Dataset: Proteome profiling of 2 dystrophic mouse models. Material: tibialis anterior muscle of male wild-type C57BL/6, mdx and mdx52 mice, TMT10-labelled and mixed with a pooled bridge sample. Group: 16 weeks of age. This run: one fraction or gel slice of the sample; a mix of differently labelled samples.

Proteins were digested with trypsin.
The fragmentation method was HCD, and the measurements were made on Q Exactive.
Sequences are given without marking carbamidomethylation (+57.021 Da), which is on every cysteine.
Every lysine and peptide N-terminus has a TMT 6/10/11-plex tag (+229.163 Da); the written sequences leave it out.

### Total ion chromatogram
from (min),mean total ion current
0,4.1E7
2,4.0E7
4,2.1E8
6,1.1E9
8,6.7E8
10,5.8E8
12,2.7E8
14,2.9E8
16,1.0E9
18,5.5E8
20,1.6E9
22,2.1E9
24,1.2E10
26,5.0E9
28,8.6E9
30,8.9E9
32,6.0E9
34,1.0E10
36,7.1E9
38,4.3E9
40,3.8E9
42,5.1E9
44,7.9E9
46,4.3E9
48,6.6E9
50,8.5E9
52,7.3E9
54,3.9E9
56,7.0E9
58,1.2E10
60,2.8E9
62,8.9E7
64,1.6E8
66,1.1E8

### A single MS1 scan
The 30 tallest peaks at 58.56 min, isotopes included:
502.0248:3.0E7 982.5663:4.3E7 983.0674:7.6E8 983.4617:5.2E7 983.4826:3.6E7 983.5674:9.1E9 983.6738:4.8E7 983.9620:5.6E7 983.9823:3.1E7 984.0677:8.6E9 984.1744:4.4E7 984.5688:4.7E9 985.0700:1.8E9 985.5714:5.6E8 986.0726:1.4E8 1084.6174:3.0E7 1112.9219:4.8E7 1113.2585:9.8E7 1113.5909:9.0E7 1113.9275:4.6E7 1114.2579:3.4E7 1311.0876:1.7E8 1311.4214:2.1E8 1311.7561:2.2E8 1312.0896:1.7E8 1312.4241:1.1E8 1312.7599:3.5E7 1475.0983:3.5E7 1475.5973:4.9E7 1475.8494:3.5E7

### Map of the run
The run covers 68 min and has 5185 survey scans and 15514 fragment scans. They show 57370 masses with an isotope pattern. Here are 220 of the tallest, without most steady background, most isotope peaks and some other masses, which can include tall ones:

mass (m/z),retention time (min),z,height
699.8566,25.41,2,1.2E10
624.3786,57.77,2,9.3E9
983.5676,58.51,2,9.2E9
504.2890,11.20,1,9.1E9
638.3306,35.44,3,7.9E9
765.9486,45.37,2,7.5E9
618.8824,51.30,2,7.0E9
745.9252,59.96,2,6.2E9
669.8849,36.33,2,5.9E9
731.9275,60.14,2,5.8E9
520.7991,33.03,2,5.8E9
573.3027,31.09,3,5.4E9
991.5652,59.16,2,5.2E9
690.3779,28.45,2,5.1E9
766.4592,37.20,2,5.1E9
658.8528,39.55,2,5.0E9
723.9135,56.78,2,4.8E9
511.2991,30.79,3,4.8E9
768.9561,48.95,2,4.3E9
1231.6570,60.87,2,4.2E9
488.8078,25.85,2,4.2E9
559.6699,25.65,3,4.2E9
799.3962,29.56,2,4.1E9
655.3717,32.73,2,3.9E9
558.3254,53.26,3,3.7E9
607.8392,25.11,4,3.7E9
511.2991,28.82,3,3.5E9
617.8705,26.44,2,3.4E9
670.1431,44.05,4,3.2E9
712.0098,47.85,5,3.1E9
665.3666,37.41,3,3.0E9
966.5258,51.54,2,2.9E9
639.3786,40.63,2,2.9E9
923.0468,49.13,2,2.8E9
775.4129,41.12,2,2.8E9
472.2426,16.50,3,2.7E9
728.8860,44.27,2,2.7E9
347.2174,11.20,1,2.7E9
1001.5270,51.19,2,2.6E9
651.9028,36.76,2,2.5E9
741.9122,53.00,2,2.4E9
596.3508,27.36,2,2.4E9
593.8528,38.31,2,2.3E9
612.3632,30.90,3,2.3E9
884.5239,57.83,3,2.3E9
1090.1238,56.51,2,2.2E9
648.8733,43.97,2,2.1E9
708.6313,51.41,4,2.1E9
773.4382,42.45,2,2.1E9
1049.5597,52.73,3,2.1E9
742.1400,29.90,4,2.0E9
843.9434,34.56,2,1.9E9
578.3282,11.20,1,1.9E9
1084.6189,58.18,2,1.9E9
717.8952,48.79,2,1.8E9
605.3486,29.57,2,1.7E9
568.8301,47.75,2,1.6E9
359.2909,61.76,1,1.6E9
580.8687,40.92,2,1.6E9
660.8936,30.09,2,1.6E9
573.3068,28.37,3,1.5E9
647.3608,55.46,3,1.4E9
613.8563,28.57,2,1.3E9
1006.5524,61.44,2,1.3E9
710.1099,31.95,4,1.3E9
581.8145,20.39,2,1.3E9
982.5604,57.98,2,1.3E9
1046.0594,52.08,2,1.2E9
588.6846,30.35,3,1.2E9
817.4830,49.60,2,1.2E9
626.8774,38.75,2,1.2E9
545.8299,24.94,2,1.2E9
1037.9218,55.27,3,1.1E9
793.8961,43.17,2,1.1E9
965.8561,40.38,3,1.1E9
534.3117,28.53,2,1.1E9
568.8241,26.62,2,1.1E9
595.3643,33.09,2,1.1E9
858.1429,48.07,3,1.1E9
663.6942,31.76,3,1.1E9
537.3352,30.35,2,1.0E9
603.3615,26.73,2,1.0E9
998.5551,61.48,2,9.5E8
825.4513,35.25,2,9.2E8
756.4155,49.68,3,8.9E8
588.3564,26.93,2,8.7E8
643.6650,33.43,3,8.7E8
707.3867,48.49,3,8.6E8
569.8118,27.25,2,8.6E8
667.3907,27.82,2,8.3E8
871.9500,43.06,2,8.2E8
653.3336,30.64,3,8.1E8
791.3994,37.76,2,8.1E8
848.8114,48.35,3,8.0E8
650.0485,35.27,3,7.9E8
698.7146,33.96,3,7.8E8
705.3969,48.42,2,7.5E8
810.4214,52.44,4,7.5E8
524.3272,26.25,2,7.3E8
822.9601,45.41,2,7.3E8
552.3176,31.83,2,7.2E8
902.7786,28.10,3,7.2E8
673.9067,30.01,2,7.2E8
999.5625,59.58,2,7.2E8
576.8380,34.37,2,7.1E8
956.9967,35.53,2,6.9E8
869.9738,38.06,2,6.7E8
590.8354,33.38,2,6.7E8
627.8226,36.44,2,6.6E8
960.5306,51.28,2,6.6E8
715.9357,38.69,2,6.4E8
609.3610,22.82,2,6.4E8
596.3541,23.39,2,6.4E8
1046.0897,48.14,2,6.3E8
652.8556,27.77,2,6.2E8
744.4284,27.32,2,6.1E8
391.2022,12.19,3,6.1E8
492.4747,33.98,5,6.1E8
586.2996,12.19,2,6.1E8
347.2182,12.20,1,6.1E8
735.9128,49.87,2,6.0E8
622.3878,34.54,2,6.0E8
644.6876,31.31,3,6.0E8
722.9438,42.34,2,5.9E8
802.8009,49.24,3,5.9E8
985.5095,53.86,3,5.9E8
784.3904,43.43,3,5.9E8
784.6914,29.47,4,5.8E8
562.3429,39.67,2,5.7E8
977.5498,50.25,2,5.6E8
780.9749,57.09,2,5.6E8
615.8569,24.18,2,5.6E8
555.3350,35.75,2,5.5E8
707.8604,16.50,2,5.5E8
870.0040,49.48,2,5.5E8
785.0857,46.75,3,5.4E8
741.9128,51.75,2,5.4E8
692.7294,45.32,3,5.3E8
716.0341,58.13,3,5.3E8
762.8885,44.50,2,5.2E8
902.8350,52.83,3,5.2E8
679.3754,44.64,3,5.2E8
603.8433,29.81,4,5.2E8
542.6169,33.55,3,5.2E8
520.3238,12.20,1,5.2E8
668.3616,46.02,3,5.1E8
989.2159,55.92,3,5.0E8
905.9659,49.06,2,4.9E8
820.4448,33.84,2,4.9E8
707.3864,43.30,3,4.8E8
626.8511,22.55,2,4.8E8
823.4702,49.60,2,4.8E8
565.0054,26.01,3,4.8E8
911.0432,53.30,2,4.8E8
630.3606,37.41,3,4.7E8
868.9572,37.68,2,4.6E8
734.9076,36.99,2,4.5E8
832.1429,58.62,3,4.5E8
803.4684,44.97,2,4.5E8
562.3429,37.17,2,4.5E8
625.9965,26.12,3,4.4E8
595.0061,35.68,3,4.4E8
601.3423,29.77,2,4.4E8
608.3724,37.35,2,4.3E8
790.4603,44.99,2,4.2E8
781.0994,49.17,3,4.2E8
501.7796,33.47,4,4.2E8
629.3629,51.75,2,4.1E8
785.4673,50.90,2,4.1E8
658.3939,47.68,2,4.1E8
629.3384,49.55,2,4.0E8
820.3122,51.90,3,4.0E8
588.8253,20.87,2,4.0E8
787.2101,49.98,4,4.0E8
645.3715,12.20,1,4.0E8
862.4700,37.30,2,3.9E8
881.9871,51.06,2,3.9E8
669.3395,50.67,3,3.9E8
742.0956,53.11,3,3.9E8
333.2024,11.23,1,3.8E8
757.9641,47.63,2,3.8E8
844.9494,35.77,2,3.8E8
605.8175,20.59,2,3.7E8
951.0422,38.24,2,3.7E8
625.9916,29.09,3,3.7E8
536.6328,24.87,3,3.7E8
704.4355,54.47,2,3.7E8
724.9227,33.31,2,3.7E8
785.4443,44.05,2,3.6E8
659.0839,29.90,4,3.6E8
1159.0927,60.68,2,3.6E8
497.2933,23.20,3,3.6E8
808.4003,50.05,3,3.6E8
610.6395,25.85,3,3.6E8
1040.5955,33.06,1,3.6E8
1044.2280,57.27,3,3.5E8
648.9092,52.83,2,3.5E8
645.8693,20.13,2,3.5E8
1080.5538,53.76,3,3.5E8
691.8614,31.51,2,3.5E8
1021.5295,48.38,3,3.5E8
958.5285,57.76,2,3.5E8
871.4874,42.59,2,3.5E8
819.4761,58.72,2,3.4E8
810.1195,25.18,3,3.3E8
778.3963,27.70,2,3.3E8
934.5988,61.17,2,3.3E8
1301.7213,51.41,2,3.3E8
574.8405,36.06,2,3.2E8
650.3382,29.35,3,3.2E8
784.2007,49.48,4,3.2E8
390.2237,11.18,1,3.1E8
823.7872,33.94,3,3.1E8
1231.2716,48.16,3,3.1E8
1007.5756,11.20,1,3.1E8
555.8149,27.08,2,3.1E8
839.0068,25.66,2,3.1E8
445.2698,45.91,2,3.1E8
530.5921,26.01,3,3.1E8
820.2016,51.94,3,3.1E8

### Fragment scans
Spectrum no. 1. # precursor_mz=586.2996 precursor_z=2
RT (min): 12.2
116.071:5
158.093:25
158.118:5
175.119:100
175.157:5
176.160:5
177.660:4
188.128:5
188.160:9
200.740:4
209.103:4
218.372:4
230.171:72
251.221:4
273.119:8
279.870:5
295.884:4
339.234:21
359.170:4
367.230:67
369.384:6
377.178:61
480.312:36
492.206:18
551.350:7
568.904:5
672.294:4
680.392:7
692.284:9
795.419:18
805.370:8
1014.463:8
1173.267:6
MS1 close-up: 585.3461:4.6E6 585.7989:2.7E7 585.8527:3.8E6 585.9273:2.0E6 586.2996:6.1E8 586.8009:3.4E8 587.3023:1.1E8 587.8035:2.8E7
Peak assignments:
- y1 +R, 175.119
- y3 +SD, 377.178
- y4 +D, 492.206
- y6 +AE, 692.284
- y7 +I, 805.370
- b1 +H, 367.230
- b2 +I, 480.312
- b3 +A, 551.350
- b4 +E, 680.392
- b5 +D, 795.419
- y1-NH3, 158.093
- y2-NH3, 273.119
- y3-H2O, 359.170
- a1, 339.234
- tag ion, 230.171
Putative peptide: HIAEDSDR (prob. 0.99)

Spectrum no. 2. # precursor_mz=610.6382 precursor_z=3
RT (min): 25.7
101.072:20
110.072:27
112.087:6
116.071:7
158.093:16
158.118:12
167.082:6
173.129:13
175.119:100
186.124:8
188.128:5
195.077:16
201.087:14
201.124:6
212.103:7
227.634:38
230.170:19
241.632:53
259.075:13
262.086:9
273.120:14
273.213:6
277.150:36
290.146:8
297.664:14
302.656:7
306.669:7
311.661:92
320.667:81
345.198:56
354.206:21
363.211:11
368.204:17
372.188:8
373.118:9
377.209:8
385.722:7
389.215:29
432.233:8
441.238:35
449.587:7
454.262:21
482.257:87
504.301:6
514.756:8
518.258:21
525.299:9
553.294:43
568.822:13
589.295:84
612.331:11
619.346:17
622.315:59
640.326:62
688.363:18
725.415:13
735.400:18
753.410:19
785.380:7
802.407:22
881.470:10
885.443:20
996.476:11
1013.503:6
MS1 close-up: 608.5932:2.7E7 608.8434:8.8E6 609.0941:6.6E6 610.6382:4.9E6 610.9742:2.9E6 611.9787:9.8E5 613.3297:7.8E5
Peak assignments:
- y1 +R, 175.119
- y2 +D, 290.146
- y3 +V, 389.215
- y4 +E, 518.258
- y5 +A, 589.295
- y6 +V, 688.363
- y7 +N, 802.407
- b1 +D, 345.198
- b2 +H, 482.257
- b2++, 241.632
- b3 +A, 553.294
- b3++, 277.150
- b4 +S, 640.326
- b4++, 320.667
- b5 +I, 753.410
- b5++, 377.209
- b6 +Q, 881.470
- b6++, 441.238
- b7++ +M[Oxidation], 514.756
- y1-NH3, 158.093
- y2-NH3, 273.120
- y3-NH3, 372.188
- y7-NH3, 785.380
- y8-CH4SO, 885.443
- y9-CH4SO, 1013.503
- b4-H2O, 622.315
- b4-H2O++, 311.661
- b5-H2O, 735.400
- b5-H2O++, 368.204
- b6-H2O++, 432.233
- a2, 454.262
- a3, 525.299
- a4, 612.331
- a5, 725.415
- int. SI-CO, 173.129
- int. AE, 201.087
- int. SI, 201.124
- int. M[Oxidation]N, 262.086
- immonium Q, 101.072
- immonium H, 110.072
- immonium R-NH3, 112.087
- tag ion, 230.170
Putative peptide: DHASIQM[Oxidation]NVAEVDR (prob. 0.99)

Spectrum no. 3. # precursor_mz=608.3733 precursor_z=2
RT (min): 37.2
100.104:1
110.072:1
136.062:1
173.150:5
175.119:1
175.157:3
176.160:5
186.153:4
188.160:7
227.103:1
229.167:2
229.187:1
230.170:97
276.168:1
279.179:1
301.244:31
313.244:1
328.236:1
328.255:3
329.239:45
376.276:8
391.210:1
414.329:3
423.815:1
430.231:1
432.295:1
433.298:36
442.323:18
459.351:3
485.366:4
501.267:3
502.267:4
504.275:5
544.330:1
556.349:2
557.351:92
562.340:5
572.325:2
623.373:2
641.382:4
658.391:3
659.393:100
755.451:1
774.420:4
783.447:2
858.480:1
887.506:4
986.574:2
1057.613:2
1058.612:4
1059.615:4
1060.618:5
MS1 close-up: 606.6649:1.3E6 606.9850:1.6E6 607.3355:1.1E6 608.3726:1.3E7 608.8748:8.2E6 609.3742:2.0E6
Peak assignments:
- y1 +K, 376.276
- y2 +G, 433.298
- y3 +E, 562.340
- y4 +P, 659.393
- y5 +D, 774.420
- y6 +L, 887.506
- b1 +V, 329.239
- b2 +L, 442.323
- b3 +D, 557.351
- b5 +PE, 783.447
- y3-H2O, 544.330
- y4-H2O, 641.382
- a1, 301.244
- a2, 414.329
- a5, 755.451
- int. PE, 227.103
- tag ion, 230.170
Putative peptide: VLDPEGK (prob. 0.99)

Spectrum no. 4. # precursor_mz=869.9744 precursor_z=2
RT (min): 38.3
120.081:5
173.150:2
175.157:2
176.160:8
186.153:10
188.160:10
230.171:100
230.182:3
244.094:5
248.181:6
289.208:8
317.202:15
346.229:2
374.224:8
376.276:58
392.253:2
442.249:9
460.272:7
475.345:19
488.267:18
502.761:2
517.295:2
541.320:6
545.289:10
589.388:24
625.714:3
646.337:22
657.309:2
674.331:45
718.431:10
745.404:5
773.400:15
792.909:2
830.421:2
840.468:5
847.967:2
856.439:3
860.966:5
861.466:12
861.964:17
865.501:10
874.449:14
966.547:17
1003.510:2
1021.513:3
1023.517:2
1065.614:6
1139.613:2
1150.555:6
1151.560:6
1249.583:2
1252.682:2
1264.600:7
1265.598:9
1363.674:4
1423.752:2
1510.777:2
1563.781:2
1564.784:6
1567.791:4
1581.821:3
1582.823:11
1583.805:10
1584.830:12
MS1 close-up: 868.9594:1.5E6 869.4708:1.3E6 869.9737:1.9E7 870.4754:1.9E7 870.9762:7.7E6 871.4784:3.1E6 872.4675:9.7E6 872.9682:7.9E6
Peak assignments:
- y1 +K, 376.276
- y2 +V, 475.345
- y3 +N, 589.388
- y4 +E, 718.431
- y5 +F, 865.501
- y6 +T, 966.547
- y7 +V, 1065.614
- b1 +S, 317.202
- b2 +G, 374.224
- b3 +N, 488.267
- b4 +G, 545.289
- b5 +E, 674.331
- b6 +V, 773.400
- b7 +T, 874.449
- b8 +F, 1021.513
- b9 +E, 1150.555
- b10 +N, 1264.600
- b11 +V, 1363.674
- b5-NH3, 657.309
- b7-H2O, 856.439
- b8-H2O, 1003.510
- a1, 289.208
- a2, 346.229
- a3, 460.272
- a4, 517.295
- a5, 646.337
- a6, 745.404
- precursor-H2O++, 860.966
- precursor-NH3++, 861.466
- int. EN, 244.094
- immonium F, 120.081
- tag ion, 230.171
- precursor-NH3++ isotope, 861.964
- b9 isotope, 1151.560
- b10 isotope, 1265.598
Putative peptide: SGNGEVTFENVK (prob. 0.99)

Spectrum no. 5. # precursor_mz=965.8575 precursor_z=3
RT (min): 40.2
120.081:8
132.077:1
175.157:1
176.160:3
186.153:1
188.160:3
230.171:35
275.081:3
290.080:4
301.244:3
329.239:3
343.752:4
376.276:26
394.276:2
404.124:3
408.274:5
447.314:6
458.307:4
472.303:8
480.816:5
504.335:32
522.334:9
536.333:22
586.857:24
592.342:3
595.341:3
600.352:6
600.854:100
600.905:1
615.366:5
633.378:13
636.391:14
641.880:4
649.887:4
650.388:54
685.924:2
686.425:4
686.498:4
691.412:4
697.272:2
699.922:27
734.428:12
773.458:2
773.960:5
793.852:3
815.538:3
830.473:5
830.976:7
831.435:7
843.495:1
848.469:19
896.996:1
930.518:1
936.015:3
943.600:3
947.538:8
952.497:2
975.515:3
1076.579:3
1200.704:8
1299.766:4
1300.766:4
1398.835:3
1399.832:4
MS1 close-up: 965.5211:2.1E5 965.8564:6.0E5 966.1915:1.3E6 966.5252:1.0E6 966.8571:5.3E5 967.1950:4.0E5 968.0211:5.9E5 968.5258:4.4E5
Peak assignments:
- y1 +K, 376.276
- y2 +A, 447.314
- y3 +G, 504.335
- y4 +E, 633.378
- y5 +T, 734.428
- y6 +N, 848.469
- y7 +V, 947.538
- y8 +E, 1076.579
- b1 +V, 329.239
- b2 +K, 686.498
- b2++, 343.752
- b3 +E, 815.538
- b3++, 408.274
- b4 +Q, 943.600
- b4++, 472.303
- b5++ +Q, 536.333
- b6 +E, 1200.704
- b6++, 600.854
- b7 +V, 1299.766
- b7++, 650.388
- b8 +V, 1398.835
- b8++, 699.922
- b9++ +F, 773.458
- b10++ +N, 830.473
- y4-H2O, 615.366
- y6-NH3, 831.435
- y7-NH3, 930.518
- b6-NH3++, 592.342
- b7-NH3++, 641.880
- b8-NH3++, 691.412
- a1, 301.244
- int. NC, 275.081
- int. CE, 290.080
- int. NCE, 404.124
- immonium F, 120.081
- tag ion, 230.171
- b10++ isotope, 830.976
- b7 isotope, 1300.766
- b8 isotope, 1399.832
Putative peptide: VKEQQEVVFNCEVNTEGAK (prob. 0.99)

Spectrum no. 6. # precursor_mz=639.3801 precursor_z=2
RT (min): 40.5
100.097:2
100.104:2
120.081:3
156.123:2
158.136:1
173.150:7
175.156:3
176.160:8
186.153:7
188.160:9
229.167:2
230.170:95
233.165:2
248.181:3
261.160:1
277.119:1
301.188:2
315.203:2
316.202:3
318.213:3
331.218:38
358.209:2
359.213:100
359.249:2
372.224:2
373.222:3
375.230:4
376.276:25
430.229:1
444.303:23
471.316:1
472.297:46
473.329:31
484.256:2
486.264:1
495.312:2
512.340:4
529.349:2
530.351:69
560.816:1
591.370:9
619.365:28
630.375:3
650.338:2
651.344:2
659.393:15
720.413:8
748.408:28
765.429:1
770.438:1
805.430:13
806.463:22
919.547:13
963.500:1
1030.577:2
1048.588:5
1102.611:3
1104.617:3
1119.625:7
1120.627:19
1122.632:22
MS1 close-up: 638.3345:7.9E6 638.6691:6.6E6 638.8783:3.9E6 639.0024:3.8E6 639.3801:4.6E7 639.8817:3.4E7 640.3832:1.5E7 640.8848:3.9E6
Peak assignments:
- y1 +K, 376.276
- y2 +P, 473.329
- y3 +G, 530.351
- y4 +E, 659.393
- y5 +F, 806.463
- y6 +I, 919.547
- b1 +E, 359.213
- b2 +I, 472.297
- b3 +F, 619.365
- b4 +E, 748.408
- b5 +G, 805.430
- y1-NH3, 359.249
- y3-H2O, 512.340
- a1, 331.218
- a2, 444.303
- a3, 591.370
- a4, 720.413
- precursor-H2O++, 630.375
- int. IF-CO, 233.165
- int. IF, 261.160
- int. FE, 277.119
- immonium F, 120.081
- tag ion, 230.170
Putative peptide: EIFEGPK (prob. 0.99)

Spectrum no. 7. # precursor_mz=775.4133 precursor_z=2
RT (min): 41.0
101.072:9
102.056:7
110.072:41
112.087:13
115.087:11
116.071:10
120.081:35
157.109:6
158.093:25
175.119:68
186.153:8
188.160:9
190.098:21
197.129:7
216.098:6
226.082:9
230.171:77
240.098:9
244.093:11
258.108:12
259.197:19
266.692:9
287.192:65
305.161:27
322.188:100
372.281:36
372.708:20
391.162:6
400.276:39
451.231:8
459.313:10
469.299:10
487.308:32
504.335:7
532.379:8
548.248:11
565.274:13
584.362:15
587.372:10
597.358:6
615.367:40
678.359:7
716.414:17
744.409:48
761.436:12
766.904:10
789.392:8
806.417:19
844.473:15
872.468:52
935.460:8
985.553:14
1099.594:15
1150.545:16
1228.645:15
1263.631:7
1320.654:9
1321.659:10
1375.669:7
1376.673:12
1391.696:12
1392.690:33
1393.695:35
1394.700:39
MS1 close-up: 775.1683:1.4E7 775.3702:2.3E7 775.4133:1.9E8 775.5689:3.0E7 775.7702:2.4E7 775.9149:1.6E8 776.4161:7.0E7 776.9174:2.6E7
Peak assignments:
- y1 +R, 175.119
- y2 +F, 322.188
- y3 +E, 451.231
- y4 +N, 565.274
- y5 +L, 678.359
- y6 +Q, 806.417
- y7 +E, 935.460
- y9 +SQ, 1150.545
- y10 +L, 1263.631
- b1 +G, 287.192
- b2 +L, 400.276
- b3 +S, 487.308
- b4 +Q, 615.367
- b5 +E, 744.409
- b6 +Q, 872.468
- b7 +L, 985.553
- b8 +N, 1099.594
- b9 +E, 1228.645
- y1-H2O, 157.109
- y1-NH3, 158.093
- y2-NH3, 305.161
- y4-NH3, 548.248
- y6-NH3, 789.392
- b3-H2O, 469.299
- b4-H2O, 597.358
- a1, 259.197
- a2, 372.281
- a3, 459.313
- a4, 587.372
- a5, 716.414
- a6, 844.473
- precursor-NH3++, 766.904
- int. SQ, 216.098
- int. NE-H2O, 226.082
- int. QE-H2O, 240.098
- int. NE, 244.093
- int. QE, 258.108
- int. NEF, 391.162
- immonium Q, 101.072
- immonium E, 102.056
- immonium R-NH3, 112.087
- immonium F, 120.081
- tag ion, 230.171
Putative peptide: GLSQEQLNEFR (prob. 0.99)

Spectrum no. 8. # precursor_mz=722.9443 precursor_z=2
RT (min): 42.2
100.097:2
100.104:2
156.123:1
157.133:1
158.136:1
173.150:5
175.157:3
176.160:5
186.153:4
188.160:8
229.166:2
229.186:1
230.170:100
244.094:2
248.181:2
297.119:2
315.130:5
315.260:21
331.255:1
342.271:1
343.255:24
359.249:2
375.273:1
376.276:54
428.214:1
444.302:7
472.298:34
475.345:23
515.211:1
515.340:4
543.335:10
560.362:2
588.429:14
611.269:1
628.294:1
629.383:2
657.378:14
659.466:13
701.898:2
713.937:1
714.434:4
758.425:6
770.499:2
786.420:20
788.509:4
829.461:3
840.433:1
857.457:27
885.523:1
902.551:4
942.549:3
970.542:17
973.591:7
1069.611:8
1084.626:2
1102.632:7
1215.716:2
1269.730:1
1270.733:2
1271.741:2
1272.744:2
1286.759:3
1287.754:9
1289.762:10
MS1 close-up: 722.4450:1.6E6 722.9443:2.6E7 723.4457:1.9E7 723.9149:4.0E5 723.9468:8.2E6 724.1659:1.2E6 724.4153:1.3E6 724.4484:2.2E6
Peak assignments:
- y1 +K, 376.276
- y2 +V, 475.345
- y3 +L, 588.429
- y4 +A, 659.466
- y5 +E, 788.509
- y6 +N, 902.551
- y7 +A, 973.591
- y8 +E, 1102.632
- b1 +I, 343.255
- b2 +E, 472.298
- b3 +A, 543.335
- b4 +N, 657.378
- b5 +E, 786.420
- b6 +A, 857.457
- b7 +L, 970.542
- b8 +V, 1069.611
- y1-NH3, 359.249
- y5-H2O, 770.499
- y6-NH3, 885.523
- y8-H2O, 1084.626
- b6-NH3, 840.433
- a1, 315.260
- a2, 444.302
- a3, 515.340
- a4, 629.383
- a5, 758.425
- a6, 829.461
- a7, 942.549
- precursor-H2O++, 713.937
- precursor-NH3++, 714.434
- int. NE, 244.094
- int. EAN-H2O, 297.119
- int. EAN, 315.130
- int. NEAL, 428.214
- tag ion, 230.170
Putative peptide: IEANEALVK (prob. 0.99)

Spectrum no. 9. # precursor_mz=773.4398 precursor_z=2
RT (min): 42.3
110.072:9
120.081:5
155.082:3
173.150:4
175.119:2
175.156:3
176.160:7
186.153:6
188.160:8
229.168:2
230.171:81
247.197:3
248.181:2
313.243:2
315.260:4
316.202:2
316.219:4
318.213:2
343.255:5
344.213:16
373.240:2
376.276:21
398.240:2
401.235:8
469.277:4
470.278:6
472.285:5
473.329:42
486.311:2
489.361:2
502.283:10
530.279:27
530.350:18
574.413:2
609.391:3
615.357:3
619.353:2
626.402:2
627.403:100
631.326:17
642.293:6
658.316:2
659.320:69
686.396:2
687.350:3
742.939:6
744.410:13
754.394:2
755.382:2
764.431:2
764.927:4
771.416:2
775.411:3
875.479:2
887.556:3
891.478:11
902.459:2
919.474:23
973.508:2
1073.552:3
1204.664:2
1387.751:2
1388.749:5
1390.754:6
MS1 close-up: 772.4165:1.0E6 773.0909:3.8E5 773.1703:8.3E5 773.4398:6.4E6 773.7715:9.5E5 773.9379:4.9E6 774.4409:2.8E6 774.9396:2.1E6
Peak assignments:
- y1 +K, 376.276
- y2 +P, 473.329
- y3 +G, 530.350
- y4 +P, 627.403
- y6 +IF, 887.556
- b1 +N, 344.213
- b2 +G, 401.235
- b3 +E, 530.279
- b4 +E, 659.320
- b6 +IF, 919.474
- b8 +PG, 1073.552
- y4-H2O, 609.391
- b4-NH3, 642.293
- b5-H2O, 754.394
- b5-NH3, 755.382
- a1, 316.219
- a2, 373.240
- a3, 502.283
- a4, 631.326
- a6, 891.478
- precursor-H2O++, 764.431
- precursor-NH3++, 764.927
- int. PG, 155.082
- immonium F, 120.081
- tag ion, 230.171
Putative peptide: NGEEIFPGPK (prob. 0.99)

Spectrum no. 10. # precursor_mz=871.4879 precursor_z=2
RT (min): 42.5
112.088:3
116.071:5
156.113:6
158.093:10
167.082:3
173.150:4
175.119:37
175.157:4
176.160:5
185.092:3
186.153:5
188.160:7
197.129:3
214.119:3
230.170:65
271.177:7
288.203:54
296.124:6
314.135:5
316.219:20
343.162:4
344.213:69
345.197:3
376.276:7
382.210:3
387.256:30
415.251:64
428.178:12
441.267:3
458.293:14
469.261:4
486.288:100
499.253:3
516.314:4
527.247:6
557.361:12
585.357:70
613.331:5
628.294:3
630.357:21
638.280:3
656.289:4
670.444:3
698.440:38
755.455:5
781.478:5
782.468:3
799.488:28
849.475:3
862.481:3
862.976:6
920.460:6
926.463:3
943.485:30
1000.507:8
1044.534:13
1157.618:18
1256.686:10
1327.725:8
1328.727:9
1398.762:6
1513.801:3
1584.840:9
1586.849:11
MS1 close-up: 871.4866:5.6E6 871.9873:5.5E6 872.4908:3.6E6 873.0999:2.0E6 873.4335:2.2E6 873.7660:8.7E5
Peak assignments:
- y1 +R, 175.119
- y2 +I, 288.203
- y4 +VE, 516.314
- y5 +N, 630.357
- y8 +PSE, 943.485
- y9 +T, 1044.534
- y10 +L, 1157.618
- y11 +V, 1256.686
- y12 +A, 1327.725
- y13 +A, 1398.762
- b1 +N, 344.213
- b2 +A, 415.251
- b3 +A, 486.288
- b4 +V, 585.357
- b5 +L, 698.440
- b6 +T, 799.488
- y1-NH3, 158.093
- y2-NH3, 271.177
- y5-NH3, 613.331
- y8-NH3, 926.463
- b3-NH3, 469.261
- b6-H2O, 781.478
- b6-NH3, 782.468
- a1, 316.219
- a2, 387.256
- a3, 458.293
- a4, 557.361
- a5, 670.444
- precursor-H2O++, 862.481
- precursor-NH3++, 862.976
- int. PS-H2O, 167.082
- int. PS, 185.092
- int. NV, 214.119
- int. PSE-H2O, 296.124
- int. PSE, 314.135
- int. ENV, 343.162
- int. PSEN, 428.178
- int. PSENV, 527.247
- int. PSENVE, 656.289
- immonium R-NH3, 112.088
- tag ion, 230.170
- y12 isotope, 1328.727
Putative peptide: NAAVLTPSENVEIR (prob. 0.99)

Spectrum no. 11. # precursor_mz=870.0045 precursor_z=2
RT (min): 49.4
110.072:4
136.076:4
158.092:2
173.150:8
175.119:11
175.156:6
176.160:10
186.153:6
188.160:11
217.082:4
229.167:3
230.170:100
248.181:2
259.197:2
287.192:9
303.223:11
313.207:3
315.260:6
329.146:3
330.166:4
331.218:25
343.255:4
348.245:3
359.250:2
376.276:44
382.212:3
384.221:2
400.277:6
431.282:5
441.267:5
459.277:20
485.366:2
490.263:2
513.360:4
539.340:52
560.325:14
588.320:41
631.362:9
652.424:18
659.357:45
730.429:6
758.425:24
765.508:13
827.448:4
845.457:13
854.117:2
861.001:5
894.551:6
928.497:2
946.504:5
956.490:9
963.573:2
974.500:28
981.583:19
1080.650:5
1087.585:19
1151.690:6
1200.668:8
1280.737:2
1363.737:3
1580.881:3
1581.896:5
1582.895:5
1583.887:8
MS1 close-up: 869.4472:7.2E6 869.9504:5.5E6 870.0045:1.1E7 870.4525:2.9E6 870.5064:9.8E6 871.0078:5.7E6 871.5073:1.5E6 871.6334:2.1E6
Peak assignments:
- y1 +K, 376.276
- y2 +Y, 539.340
- y3 +I, 652.424
- y4 +L, 765.508
- y5 +E, 894.551
- y6 +S, 981.583
- y7 +V, 1080.650
- y8 +A, 1151.690
- y9 +E, 1280.737
- b1 +T, 331.218
- b2 +Q, 459.277
- b3 +E, 588.320
- b4 +A, 659.357
- b5 +V, 758.425
- b6 +S, 845.457
- b7 +E, 974.500
- b8 +L, 1087.585
- b9 +I, 1200.668
- b10 +Y, 1363.737
- y1-NH3, 359.250
- y6-H2O, 963.573
- b2-H2O, 441.267
- b6-H2O, 827.448
- b7-H2O, 956.490
- a1, 303.223
- a2, 431.282
- a3, 560.325
- a4, 631.362
- a5, 730.429
- a7, 946.504
- precursor-H2O++, 861.001
- int. SE, 217.082
- int. QEA, 329.146
- int. SEL, 330.166
- immonium Y, 136.076
- tag ion, 230.170
Putative peptide: TQEAVSELIYK (prob. 0.99)

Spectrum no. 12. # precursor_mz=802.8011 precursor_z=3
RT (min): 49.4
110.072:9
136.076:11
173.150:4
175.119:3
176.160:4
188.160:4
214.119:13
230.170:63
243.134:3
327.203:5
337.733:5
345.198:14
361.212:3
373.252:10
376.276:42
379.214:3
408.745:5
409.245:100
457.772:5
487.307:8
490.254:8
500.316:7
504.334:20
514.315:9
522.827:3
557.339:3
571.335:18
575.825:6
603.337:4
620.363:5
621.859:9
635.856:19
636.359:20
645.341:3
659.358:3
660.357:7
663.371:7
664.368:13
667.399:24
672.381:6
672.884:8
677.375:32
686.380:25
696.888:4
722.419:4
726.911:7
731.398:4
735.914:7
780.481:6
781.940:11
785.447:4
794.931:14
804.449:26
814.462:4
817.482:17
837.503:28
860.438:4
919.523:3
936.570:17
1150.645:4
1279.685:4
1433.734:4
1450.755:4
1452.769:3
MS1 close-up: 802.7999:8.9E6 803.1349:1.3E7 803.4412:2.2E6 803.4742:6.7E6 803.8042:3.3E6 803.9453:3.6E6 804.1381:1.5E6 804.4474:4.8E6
Peak assignments:
- y1 +K, 376.276
- y2 +Q, 504.334
- y3 +Y, 667.399
- y4 +L, 780.481
- y5 +G, 837.503
- y6 +V, 936.570
- b1 +N[Deamidated], 345.198
- b3 +KD, 817.482
- b3++, 409.245
- b4++ +P, 457.772
- b5++ +L, 514.315
- b6++ +N, 571.335
- b7++ +E, 635.856
- b8++ +T, 686.380
- b9++ +V, 735.914
- b10++ +V, 785.447
- y2-NH3, 487.307
- b8-H2O++, 677.375
- b9-H2O++, 726.911
- immonium Y, 136.076
- tag ion, 230.170
- b7++ isotope, 636.359
Putative peptide: N[Deamidated]KDPLNETVVGLYQK (prob. 0.99)

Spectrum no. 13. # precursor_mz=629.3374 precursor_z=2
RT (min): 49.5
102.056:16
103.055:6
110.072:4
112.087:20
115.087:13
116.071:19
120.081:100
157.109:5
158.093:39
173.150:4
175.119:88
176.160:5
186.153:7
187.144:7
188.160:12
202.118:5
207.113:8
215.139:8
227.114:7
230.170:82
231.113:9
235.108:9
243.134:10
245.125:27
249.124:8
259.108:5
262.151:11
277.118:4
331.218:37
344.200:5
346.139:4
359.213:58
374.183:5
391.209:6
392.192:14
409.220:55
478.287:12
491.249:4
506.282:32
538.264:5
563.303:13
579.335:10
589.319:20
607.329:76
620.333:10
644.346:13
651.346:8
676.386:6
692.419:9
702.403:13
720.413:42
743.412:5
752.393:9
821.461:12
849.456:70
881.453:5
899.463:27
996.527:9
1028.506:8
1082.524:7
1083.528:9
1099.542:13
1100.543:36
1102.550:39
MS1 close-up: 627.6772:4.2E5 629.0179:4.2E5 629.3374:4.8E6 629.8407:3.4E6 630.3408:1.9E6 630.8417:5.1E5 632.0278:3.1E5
Peak assignments:
- y1 +R, 175.119
- y2 +S, 262.151
- y3 +F, 409.220
- y4 +E, 538.264
- y5 +L, 651.346
- y6 +T, 752.393
- y7 +F, 899.463
- b1 +E, 359.213
- b2 +F, 506.282
- b3 +T, 607.329
- b4 +L, 720.413
- b5 +E, 849.456
- b6 +F, 996.527
- y1-H2O, 157.109
- y1-NH3, 158.093
- y2-NH3, 245.125
- y3-H2O, 391.209
- y3-NH3, 392.192
- y7-H2O, 881.453
- b3-H2O, 589.319
- b4-H2O, 702.403
- a1, 331.218
- a2, 478.287
- a3, 579.335
- a4, 692.419
- a5, 821.461
- precursor-H2O++, 620.333
- int. TL-CO, 187.144
- int. FS-CO, 207.113
- int. TL, 215.139
- int. FT-H2O, 231.113
- int. FS, 235.108
- int. LE, 243.134
- int. FT, 249.124
- int. EF-H2O, 259.108
- int. EF, 277.118
- int. FTLE, 491.249
- immonium E, 102.056
- immonium R-NH3, 112.087
- immonium F, 120.081
- tag ion, 230.170
Putative peptide: EFTLEFSR (prob. 0.99)

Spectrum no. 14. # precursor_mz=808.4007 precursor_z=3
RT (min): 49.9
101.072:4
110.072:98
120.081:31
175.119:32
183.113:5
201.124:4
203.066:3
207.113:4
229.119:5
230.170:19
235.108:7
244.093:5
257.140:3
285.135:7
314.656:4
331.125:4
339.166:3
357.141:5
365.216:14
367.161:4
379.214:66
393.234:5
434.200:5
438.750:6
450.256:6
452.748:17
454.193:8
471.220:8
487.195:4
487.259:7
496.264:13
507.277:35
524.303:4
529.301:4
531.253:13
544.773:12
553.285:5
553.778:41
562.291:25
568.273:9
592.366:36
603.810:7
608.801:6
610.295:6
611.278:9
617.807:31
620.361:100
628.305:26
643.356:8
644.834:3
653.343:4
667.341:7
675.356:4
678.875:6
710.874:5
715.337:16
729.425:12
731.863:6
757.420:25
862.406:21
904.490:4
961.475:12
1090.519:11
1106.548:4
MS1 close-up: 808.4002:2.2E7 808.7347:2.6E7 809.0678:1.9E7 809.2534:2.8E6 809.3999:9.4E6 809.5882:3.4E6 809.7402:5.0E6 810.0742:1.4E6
Peak assignments:
- y1 +R, 175.119
- y4 +GSD, 434.200
- y5 +P, 531.253
- y6 +P, 628.305
- y6++, 314.656
- y7 +S, 715.337
- y8 +F, 862.406
- y9 +V, 961.475
- y10 +E, 1090.519
- b1 +Y, 393.234
- b2 +G, 450.256
- b3 +G, 507.277
- b4 +L, 620.361
- b5 +H, 757.420
- b5++, 379.214
- b6 +F, 904.490
- b6++, 452.748
- b7++ +S, 496.264
- b8 +D, 1106.548
- b8++, 553.778
- b9++ +Q, 617.807
- b10++ +V, 667.341
- b11++ +E, 731.863
- y6-H2O, 610.295
- y6-NH3, 611.278
- b7-H2O++, 487.259
- b8-H2O++, 544.773
- b9-H2O++, 608.801
- a4, 592.366
- a5, 729.425
- int. VE-CO, 201.124
- int. SD, 203.066
- int. FS-CO, 207.113
- int. VE, 229.119
- int. FS, 235.108
- int. DQ, 244.093
- int. HF-CO, 257.140
- int. HF, 285.135
- int. SDQ, 331.125
- int. SPPG, 339.166
- int. PGSD, 357.141
- int. PPGSD, 454.193
- int. HFSD, 487.195
- immonium Q, 101.072
- immonium H, 110.072
- immonium F, 120.081
- tag ion, 230.170
Putative peptide: YGGLHFSDQVEVFSPPGSDR (prob. 0.99)

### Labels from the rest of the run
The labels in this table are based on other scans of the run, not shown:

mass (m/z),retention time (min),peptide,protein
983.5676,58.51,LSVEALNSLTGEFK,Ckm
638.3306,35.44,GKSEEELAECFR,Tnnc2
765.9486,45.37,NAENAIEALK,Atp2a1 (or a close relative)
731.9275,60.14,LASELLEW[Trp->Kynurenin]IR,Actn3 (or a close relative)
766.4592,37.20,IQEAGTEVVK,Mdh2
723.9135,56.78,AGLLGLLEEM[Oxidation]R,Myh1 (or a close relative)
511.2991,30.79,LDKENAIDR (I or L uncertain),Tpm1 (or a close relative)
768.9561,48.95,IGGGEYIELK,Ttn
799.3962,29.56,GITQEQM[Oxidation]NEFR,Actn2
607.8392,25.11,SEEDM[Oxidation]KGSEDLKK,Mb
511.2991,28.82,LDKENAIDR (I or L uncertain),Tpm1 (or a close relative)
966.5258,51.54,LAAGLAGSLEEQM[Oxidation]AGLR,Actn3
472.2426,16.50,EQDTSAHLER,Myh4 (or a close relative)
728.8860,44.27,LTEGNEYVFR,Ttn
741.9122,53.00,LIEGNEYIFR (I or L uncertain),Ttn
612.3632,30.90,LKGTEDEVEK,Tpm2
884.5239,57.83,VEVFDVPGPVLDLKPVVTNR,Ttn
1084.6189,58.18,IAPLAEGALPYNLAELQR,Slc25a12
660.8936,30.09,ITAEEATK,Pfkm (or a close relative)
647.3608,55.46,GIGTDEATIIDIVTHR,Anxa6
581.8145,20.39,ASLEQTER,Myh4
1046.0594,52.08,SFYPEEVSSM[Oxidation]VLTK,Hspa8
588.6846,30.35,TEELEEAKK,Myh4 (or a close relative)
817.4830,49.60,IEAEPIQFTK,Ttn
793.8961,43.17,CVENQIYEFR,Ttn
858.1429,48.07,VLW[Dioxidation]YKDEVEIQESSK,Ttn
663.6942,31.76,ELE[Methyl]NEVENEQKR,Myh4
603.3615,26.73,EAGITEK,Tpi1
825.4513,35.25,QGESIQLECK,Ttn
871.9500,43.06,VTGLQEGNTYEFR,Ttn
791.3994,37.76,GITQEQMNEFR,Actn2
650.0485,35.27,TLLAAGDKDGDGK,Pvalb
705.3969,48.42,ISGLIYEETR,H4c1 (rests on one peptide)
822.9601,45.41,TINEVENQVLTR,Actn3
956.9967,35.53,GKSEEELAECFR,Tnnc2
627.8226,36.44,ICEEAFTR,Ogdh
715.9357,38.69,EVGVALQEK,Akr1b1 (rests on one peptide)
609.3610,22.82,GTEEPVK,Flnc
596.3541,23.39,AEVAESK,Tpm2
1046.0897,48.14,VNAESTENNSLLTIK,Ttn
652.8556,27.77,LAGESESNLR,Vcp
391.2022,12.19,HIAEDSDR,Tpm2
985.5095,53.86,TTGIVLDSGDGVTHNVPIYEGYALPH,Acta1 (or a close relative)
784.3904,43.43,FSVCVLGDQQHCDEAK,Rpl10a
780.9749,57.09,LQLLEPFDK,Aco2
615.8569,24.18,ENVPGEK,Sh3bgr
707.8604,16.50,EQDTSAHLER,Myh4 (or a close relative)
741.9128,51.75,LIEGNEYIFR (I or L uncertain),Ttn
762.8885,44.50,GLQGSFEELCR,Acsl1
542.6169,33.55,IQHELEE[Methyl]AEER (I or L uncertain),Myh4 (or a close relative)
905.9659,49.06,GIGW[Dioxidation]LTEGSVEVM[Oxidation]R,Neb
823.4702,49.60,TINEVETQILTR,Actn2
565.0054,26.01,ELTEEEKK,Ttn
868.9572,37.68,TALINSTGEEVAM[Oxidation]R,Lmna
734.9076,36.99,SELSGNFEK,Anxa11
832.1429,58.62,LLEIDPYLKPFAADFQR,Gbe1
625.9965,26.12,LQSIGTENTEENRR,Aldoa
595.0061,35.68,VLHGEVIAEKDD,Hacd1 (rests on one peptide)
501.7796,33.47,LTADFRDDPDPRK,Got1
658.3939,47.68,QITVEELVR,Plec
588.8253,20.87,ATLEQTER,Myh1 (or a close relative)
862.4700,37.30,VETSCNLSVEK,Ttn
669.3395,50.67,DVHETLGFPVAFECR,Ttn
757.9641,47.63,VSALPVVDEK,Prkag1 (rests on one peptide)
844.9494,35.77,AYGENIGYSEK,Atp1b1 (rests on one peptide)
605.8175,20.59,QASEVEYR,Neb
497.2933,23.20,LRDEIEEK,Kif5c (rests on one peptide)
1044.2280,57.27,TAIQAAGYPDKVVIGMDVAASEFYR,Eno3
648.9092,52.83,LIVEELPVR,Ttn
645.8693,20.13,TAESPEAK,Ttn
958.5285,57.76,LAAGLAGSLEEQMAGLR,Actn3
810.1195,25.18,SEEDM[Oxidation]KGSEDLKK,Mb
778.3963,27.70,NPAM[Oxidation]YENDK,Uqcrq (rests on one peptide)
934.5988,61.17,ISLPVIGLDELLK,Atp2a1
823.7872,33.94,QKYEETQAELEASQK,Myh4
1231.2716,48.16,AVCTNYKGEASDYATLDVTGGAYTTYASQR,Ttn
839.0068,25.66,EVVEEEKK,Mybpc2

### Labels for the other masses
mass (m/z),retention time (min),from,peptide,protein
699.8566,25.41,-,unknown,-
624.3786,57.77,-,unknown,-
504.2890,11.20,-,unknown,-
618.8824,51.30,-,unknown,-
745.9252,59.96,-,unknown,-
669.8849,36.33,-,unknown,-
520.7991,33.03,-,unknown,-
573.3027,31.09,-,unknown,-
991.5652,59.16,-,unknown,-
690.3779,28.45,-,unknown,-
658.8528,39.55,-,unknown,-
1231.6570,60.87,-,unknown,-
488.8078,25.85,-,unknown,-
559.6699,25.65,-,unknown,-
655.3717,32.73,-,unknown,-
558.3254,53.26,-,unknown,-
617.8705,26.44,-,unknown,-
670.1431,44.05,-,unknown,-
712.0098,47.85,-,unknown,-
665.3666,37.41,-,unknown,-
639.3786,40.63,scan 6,EIFEGPK,Myom1
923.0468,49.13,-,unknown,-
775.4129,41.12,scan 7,GLSQEQLNEFR,Actn3
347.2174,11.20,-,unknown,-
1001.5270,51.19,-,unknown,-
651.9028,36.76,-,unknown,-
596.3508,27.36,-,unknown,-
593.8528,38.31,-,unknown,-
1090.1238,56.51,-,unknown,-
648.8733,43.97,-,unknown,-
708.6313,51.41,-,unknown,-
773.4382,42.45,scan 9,NGEEIFPGPK,Mybpc1
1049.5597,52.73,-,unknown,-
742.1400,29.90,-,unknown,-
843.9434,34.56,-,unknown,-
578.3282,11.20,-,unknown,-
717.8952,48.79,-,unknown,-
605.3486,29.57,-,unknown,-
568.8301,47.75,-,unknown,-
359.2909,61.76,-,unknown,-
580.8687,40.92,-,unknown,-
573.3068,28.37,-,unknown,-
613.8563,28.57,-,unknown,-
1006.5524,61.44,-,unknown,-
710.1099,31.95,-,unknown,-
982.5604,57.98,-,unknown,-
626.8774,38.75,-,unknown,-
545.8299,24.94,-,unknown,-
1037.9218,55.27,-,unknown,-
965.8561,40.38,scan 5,VKEQQEVVFNCEVNTEGAK,Ttn
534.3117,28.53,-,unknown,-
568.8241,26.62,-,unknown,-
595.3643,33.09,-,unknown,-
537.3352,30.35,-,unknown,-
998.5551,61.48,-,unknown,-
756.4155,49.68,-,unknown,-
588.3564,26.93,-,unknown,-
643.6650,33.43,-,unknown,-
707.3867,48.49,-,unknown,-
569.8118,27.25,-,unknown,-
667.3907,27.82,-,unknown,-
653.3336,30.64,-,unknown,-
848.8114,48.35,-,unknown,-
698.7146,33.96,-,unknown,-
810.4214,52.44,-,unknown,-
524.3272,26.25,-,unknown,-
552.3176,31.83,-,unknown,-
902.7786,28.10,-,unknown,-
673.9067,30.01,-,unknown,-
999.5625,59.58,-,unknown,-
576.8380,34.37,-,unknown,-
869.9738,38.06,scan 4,SGNGEVTFENVK,Slc25a12
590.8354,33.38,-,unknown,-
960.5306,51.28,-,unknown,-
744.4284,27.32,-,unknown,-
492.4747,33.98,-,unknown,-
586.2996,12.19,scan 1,HIAEDSDR,Tpm2
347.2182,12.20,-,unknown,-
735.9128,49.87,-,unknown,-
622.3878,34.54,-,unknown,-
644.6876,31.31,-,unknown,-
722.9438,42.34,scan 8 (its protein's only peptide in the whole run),IEANEALVK,Atp5f1d (rests on one peptide)
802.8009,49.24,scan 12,N[Deamidated]KDPLNETVVGLYQK,Myh4 (or a close relative)
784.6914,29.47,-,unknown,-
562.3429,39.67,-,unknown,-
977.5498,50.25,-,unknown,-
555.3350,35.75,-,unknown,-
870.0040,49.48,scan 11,TQEAVSELIYK,Neb
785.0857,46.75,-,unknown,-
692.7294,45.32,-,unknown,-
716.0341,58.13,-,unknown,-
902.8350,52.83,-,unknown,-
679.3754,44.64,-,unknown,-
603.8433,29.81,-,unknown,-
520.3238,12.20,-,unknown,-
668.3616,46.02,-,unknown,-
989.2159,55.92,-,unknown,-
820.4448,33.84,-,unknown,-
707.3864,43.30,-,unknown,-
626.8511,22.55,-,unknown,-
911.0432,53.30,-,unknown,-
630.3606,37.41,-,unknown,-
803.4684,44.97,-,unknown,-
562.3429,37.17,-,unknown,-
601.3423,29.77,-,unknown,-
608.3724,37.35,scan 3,VLDPEGK,Myl11 (or a close relative)
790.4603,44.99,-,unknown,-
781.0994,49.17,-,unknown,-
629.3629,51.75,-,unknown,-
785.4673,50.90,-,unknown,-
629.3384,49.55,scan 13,EFTLEFSR,Atp2a1 (or a close relative)
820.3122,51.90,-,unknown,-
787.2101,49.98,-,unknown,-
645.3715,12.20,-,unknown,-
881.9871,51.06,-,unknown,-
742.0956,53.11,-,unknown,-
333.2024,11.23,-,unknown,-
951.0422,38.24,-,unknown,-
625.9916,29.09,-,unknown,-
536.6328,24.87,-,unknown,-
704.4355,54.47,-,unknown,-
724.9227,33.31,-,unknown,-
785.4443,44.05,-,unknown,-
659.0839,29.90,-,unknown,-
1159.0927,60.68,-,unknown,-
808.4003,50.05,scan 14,YGGLHFSDQVEVFSPPGSDR,Col6a2
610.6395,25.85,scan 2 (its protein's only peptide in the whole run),DHASIQM[Oxidation]NVAEVDR,Rps21 (rests on one peptide)
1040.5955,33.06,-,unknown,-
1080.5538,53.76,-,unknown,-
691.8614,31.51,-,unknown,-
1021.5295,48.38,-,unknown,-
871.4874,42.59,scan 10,NAAVLTPSENVEIR,Obscn
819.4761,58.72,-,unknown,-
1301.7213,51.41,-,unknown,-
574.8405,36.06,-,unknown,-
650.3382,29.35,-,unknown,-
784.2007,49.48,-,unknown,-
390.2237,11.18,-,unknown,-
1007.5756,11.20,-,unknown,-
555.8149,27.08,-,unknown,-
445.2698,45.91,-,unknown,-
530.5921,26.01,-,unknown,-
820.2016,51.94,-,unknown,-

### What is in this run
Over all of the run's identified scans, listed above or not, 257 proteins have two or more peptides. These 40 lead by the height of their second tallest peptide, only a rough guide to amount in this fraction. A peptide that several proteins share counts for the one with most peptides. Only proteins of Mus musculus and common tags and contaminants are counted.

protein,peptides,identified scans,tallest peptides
"Alpha-actinin-3 (Actn3, O88990)",20,43,5.8E9 2.9E9 2.8E9
"Titin (Ttn, A2ASS6)",245,336,4.3E9 2.7E9 2.4E9
"Myosin-4 (Myh4, Q5SX39)",98,183,1.3E9 1.2E9 1.1E9
"Electrogenic aspartate/glutamate antiporter SLC25A12, mitochondrial (Slc25a12, Q8BH59)",5,8,1.9E9 6.7E8 8.9E6
"Tropomyosin beta chain (Tpm2, P58774)",11,26,2.3E9 6.4E8 6.1E8
"Actin, alpha skeletal muscle (Acta1, P68134) (or a close relative)",12,15,8.9E8 5.9E8 1.8E8
"Nebulin (Neb, A0A571BF58)",51,67,5.5E8 4.9E8 3.7E8
"Alpha-actinin-2 (Actn2, Q9JI91)",10,21,4.1E9 4.8E8 3.8E7
"Plectin (Plec, Q9QXS1)",28,29,6.7E8 4.1E8 2.6E8
"Myosin-1 (Myh1, Q5SX40)",26,62,4.8E9 4.0E8 2.6E8
"Sarcoplasmic/endoplasmic reticulum calcium ATPase 1 (Atp2a1, Q8R429)",19,38,7.5E9 4.0E8 3.3E8
"Tropomyosin alpha-1 chain (Tpm1, P58771)",23,65,4.8E9 3.1E8 1.7E8
"2-oxoglutarate dehydrogenase complex component E1 (Ogdh, Q60597)",3,4,6.6E8 2.7E8 2.3E7
"Beta-enolase (Eno3, P21550)",10,16,3.5E8 2.6E8 8.2E7
"Creatine kinase M-type (Ckm, P07310)",13,24,9.2E9 2.3E8 1.3E8
"Myosin-binding protein C, slow-type (Mybpc1, Q6P6L5)",13,18,2.1E9 2.0E8 1.6E8
"Ryanodine receptor 1 (Ryr1, E9PZQ0)",8,9,3.0E8 2.0E8 1.4E7
"SH3 domain-binding glutamic acid-rich protein (Sh3bgr, Q9WUZ7)",3,3,5.6E8 2.0E8 8.7E6
"Myosin light chain 1/3, skeletal muscle isoform (Myl1, P05977)",13,15,2.0E8 1.8E8 8.1E7
"Malate dehydrogenase, mitochondrial (Mdh2, P08249)",5,10,5.1E9 1.5E8 7.2E7
"Fructose-bisphosphate aldolase A (Aldoa, P05064)",10,11,4.4E8 1.4E8 3.6E7
"Glycogen phosphorylase, muscle form (Pygm, Q9WUB3)",14,16,1.3E8 1.2E8 1.6E7
"Glycerol-3-phosphate dehydrogenase [NAD(+)], cytoplasmic (Gpd1, P13707)",2,3,3.0E8 1.2E8
"Obscurin (Obscn, A2AAJ9)",19,21,3.5E8 1.1E8 4.5E7
"Myomesin-3 (Myom3, A2ABU4)",3,4,1.2E8 1.1E8 9.5E6
"Myomesin-1 (Myom1, Q62234)",15,19,2.9E9 1.0E8 9.2E7
"Myosin regulatory light chain 11 (Myl11, P97457)",7,11,4.3E8 9.3E7 3.3E7
"Troponin T, fast skeletal muscle (Tnnt3, Q9QZ47)",10,21,1.4E8 8.3E7 6.5E7
"Alpha-actinin-1 (Actn1, Q7TPR4)",3,4,1.9E8 8.3E7 1.1E7
"Myosin-binding protein C, fast-type (Mybpc2, Q5XKE0)",14,24,3.1E8 7.6E7 7.1E7
"Aconitate hydratase, mitochondrial (Aco2, Q99KI0)",10,13,5.6E8 7.6E7 1.6E7
"Calsequestrin-1 (Casq1, O09165)",9,12,9.8E7 6.4E7 1.1E7
"Glyceraldehyde-3-phosphate dehydrogenase (Gapdh, P16858)",5,11,7.6E7 6.3E7 5.1E7
"Myomesin 2 (Myom2, Q14BI5)",12,16,7.1E7 6.1E7 4.7E7
"Isocitrate dehydrogenase [NAD] subunit alpha, mitochondrial (Idh3a, Q9D6R2)",3,3,2.1E8 5.5E7 4.9E6
"Nascent polypeptide-associated complex subunit alpha, muscle-specific form (Naca, P70670)",2,2,8.0E7 5.4E7
"Cytochrome b-c1 complex subunit 1, mitochondrial (Uqcrc1, Q9CZ13)",4,5,8.3E7 4.8E7 3.9E6
"Parvalbumin alpha (Pvalb, P32848)",5,10,7.9E8 4.7E7 4.2E7
"Prelamin-A/C (Lmna, P48678)",6,6,4.6E8 4.6E7 4.4E7
"Enoyl-CoA hydratase, mitochondrial (Echs1, Q8BH95)",2,3,1.7E8 4.5E7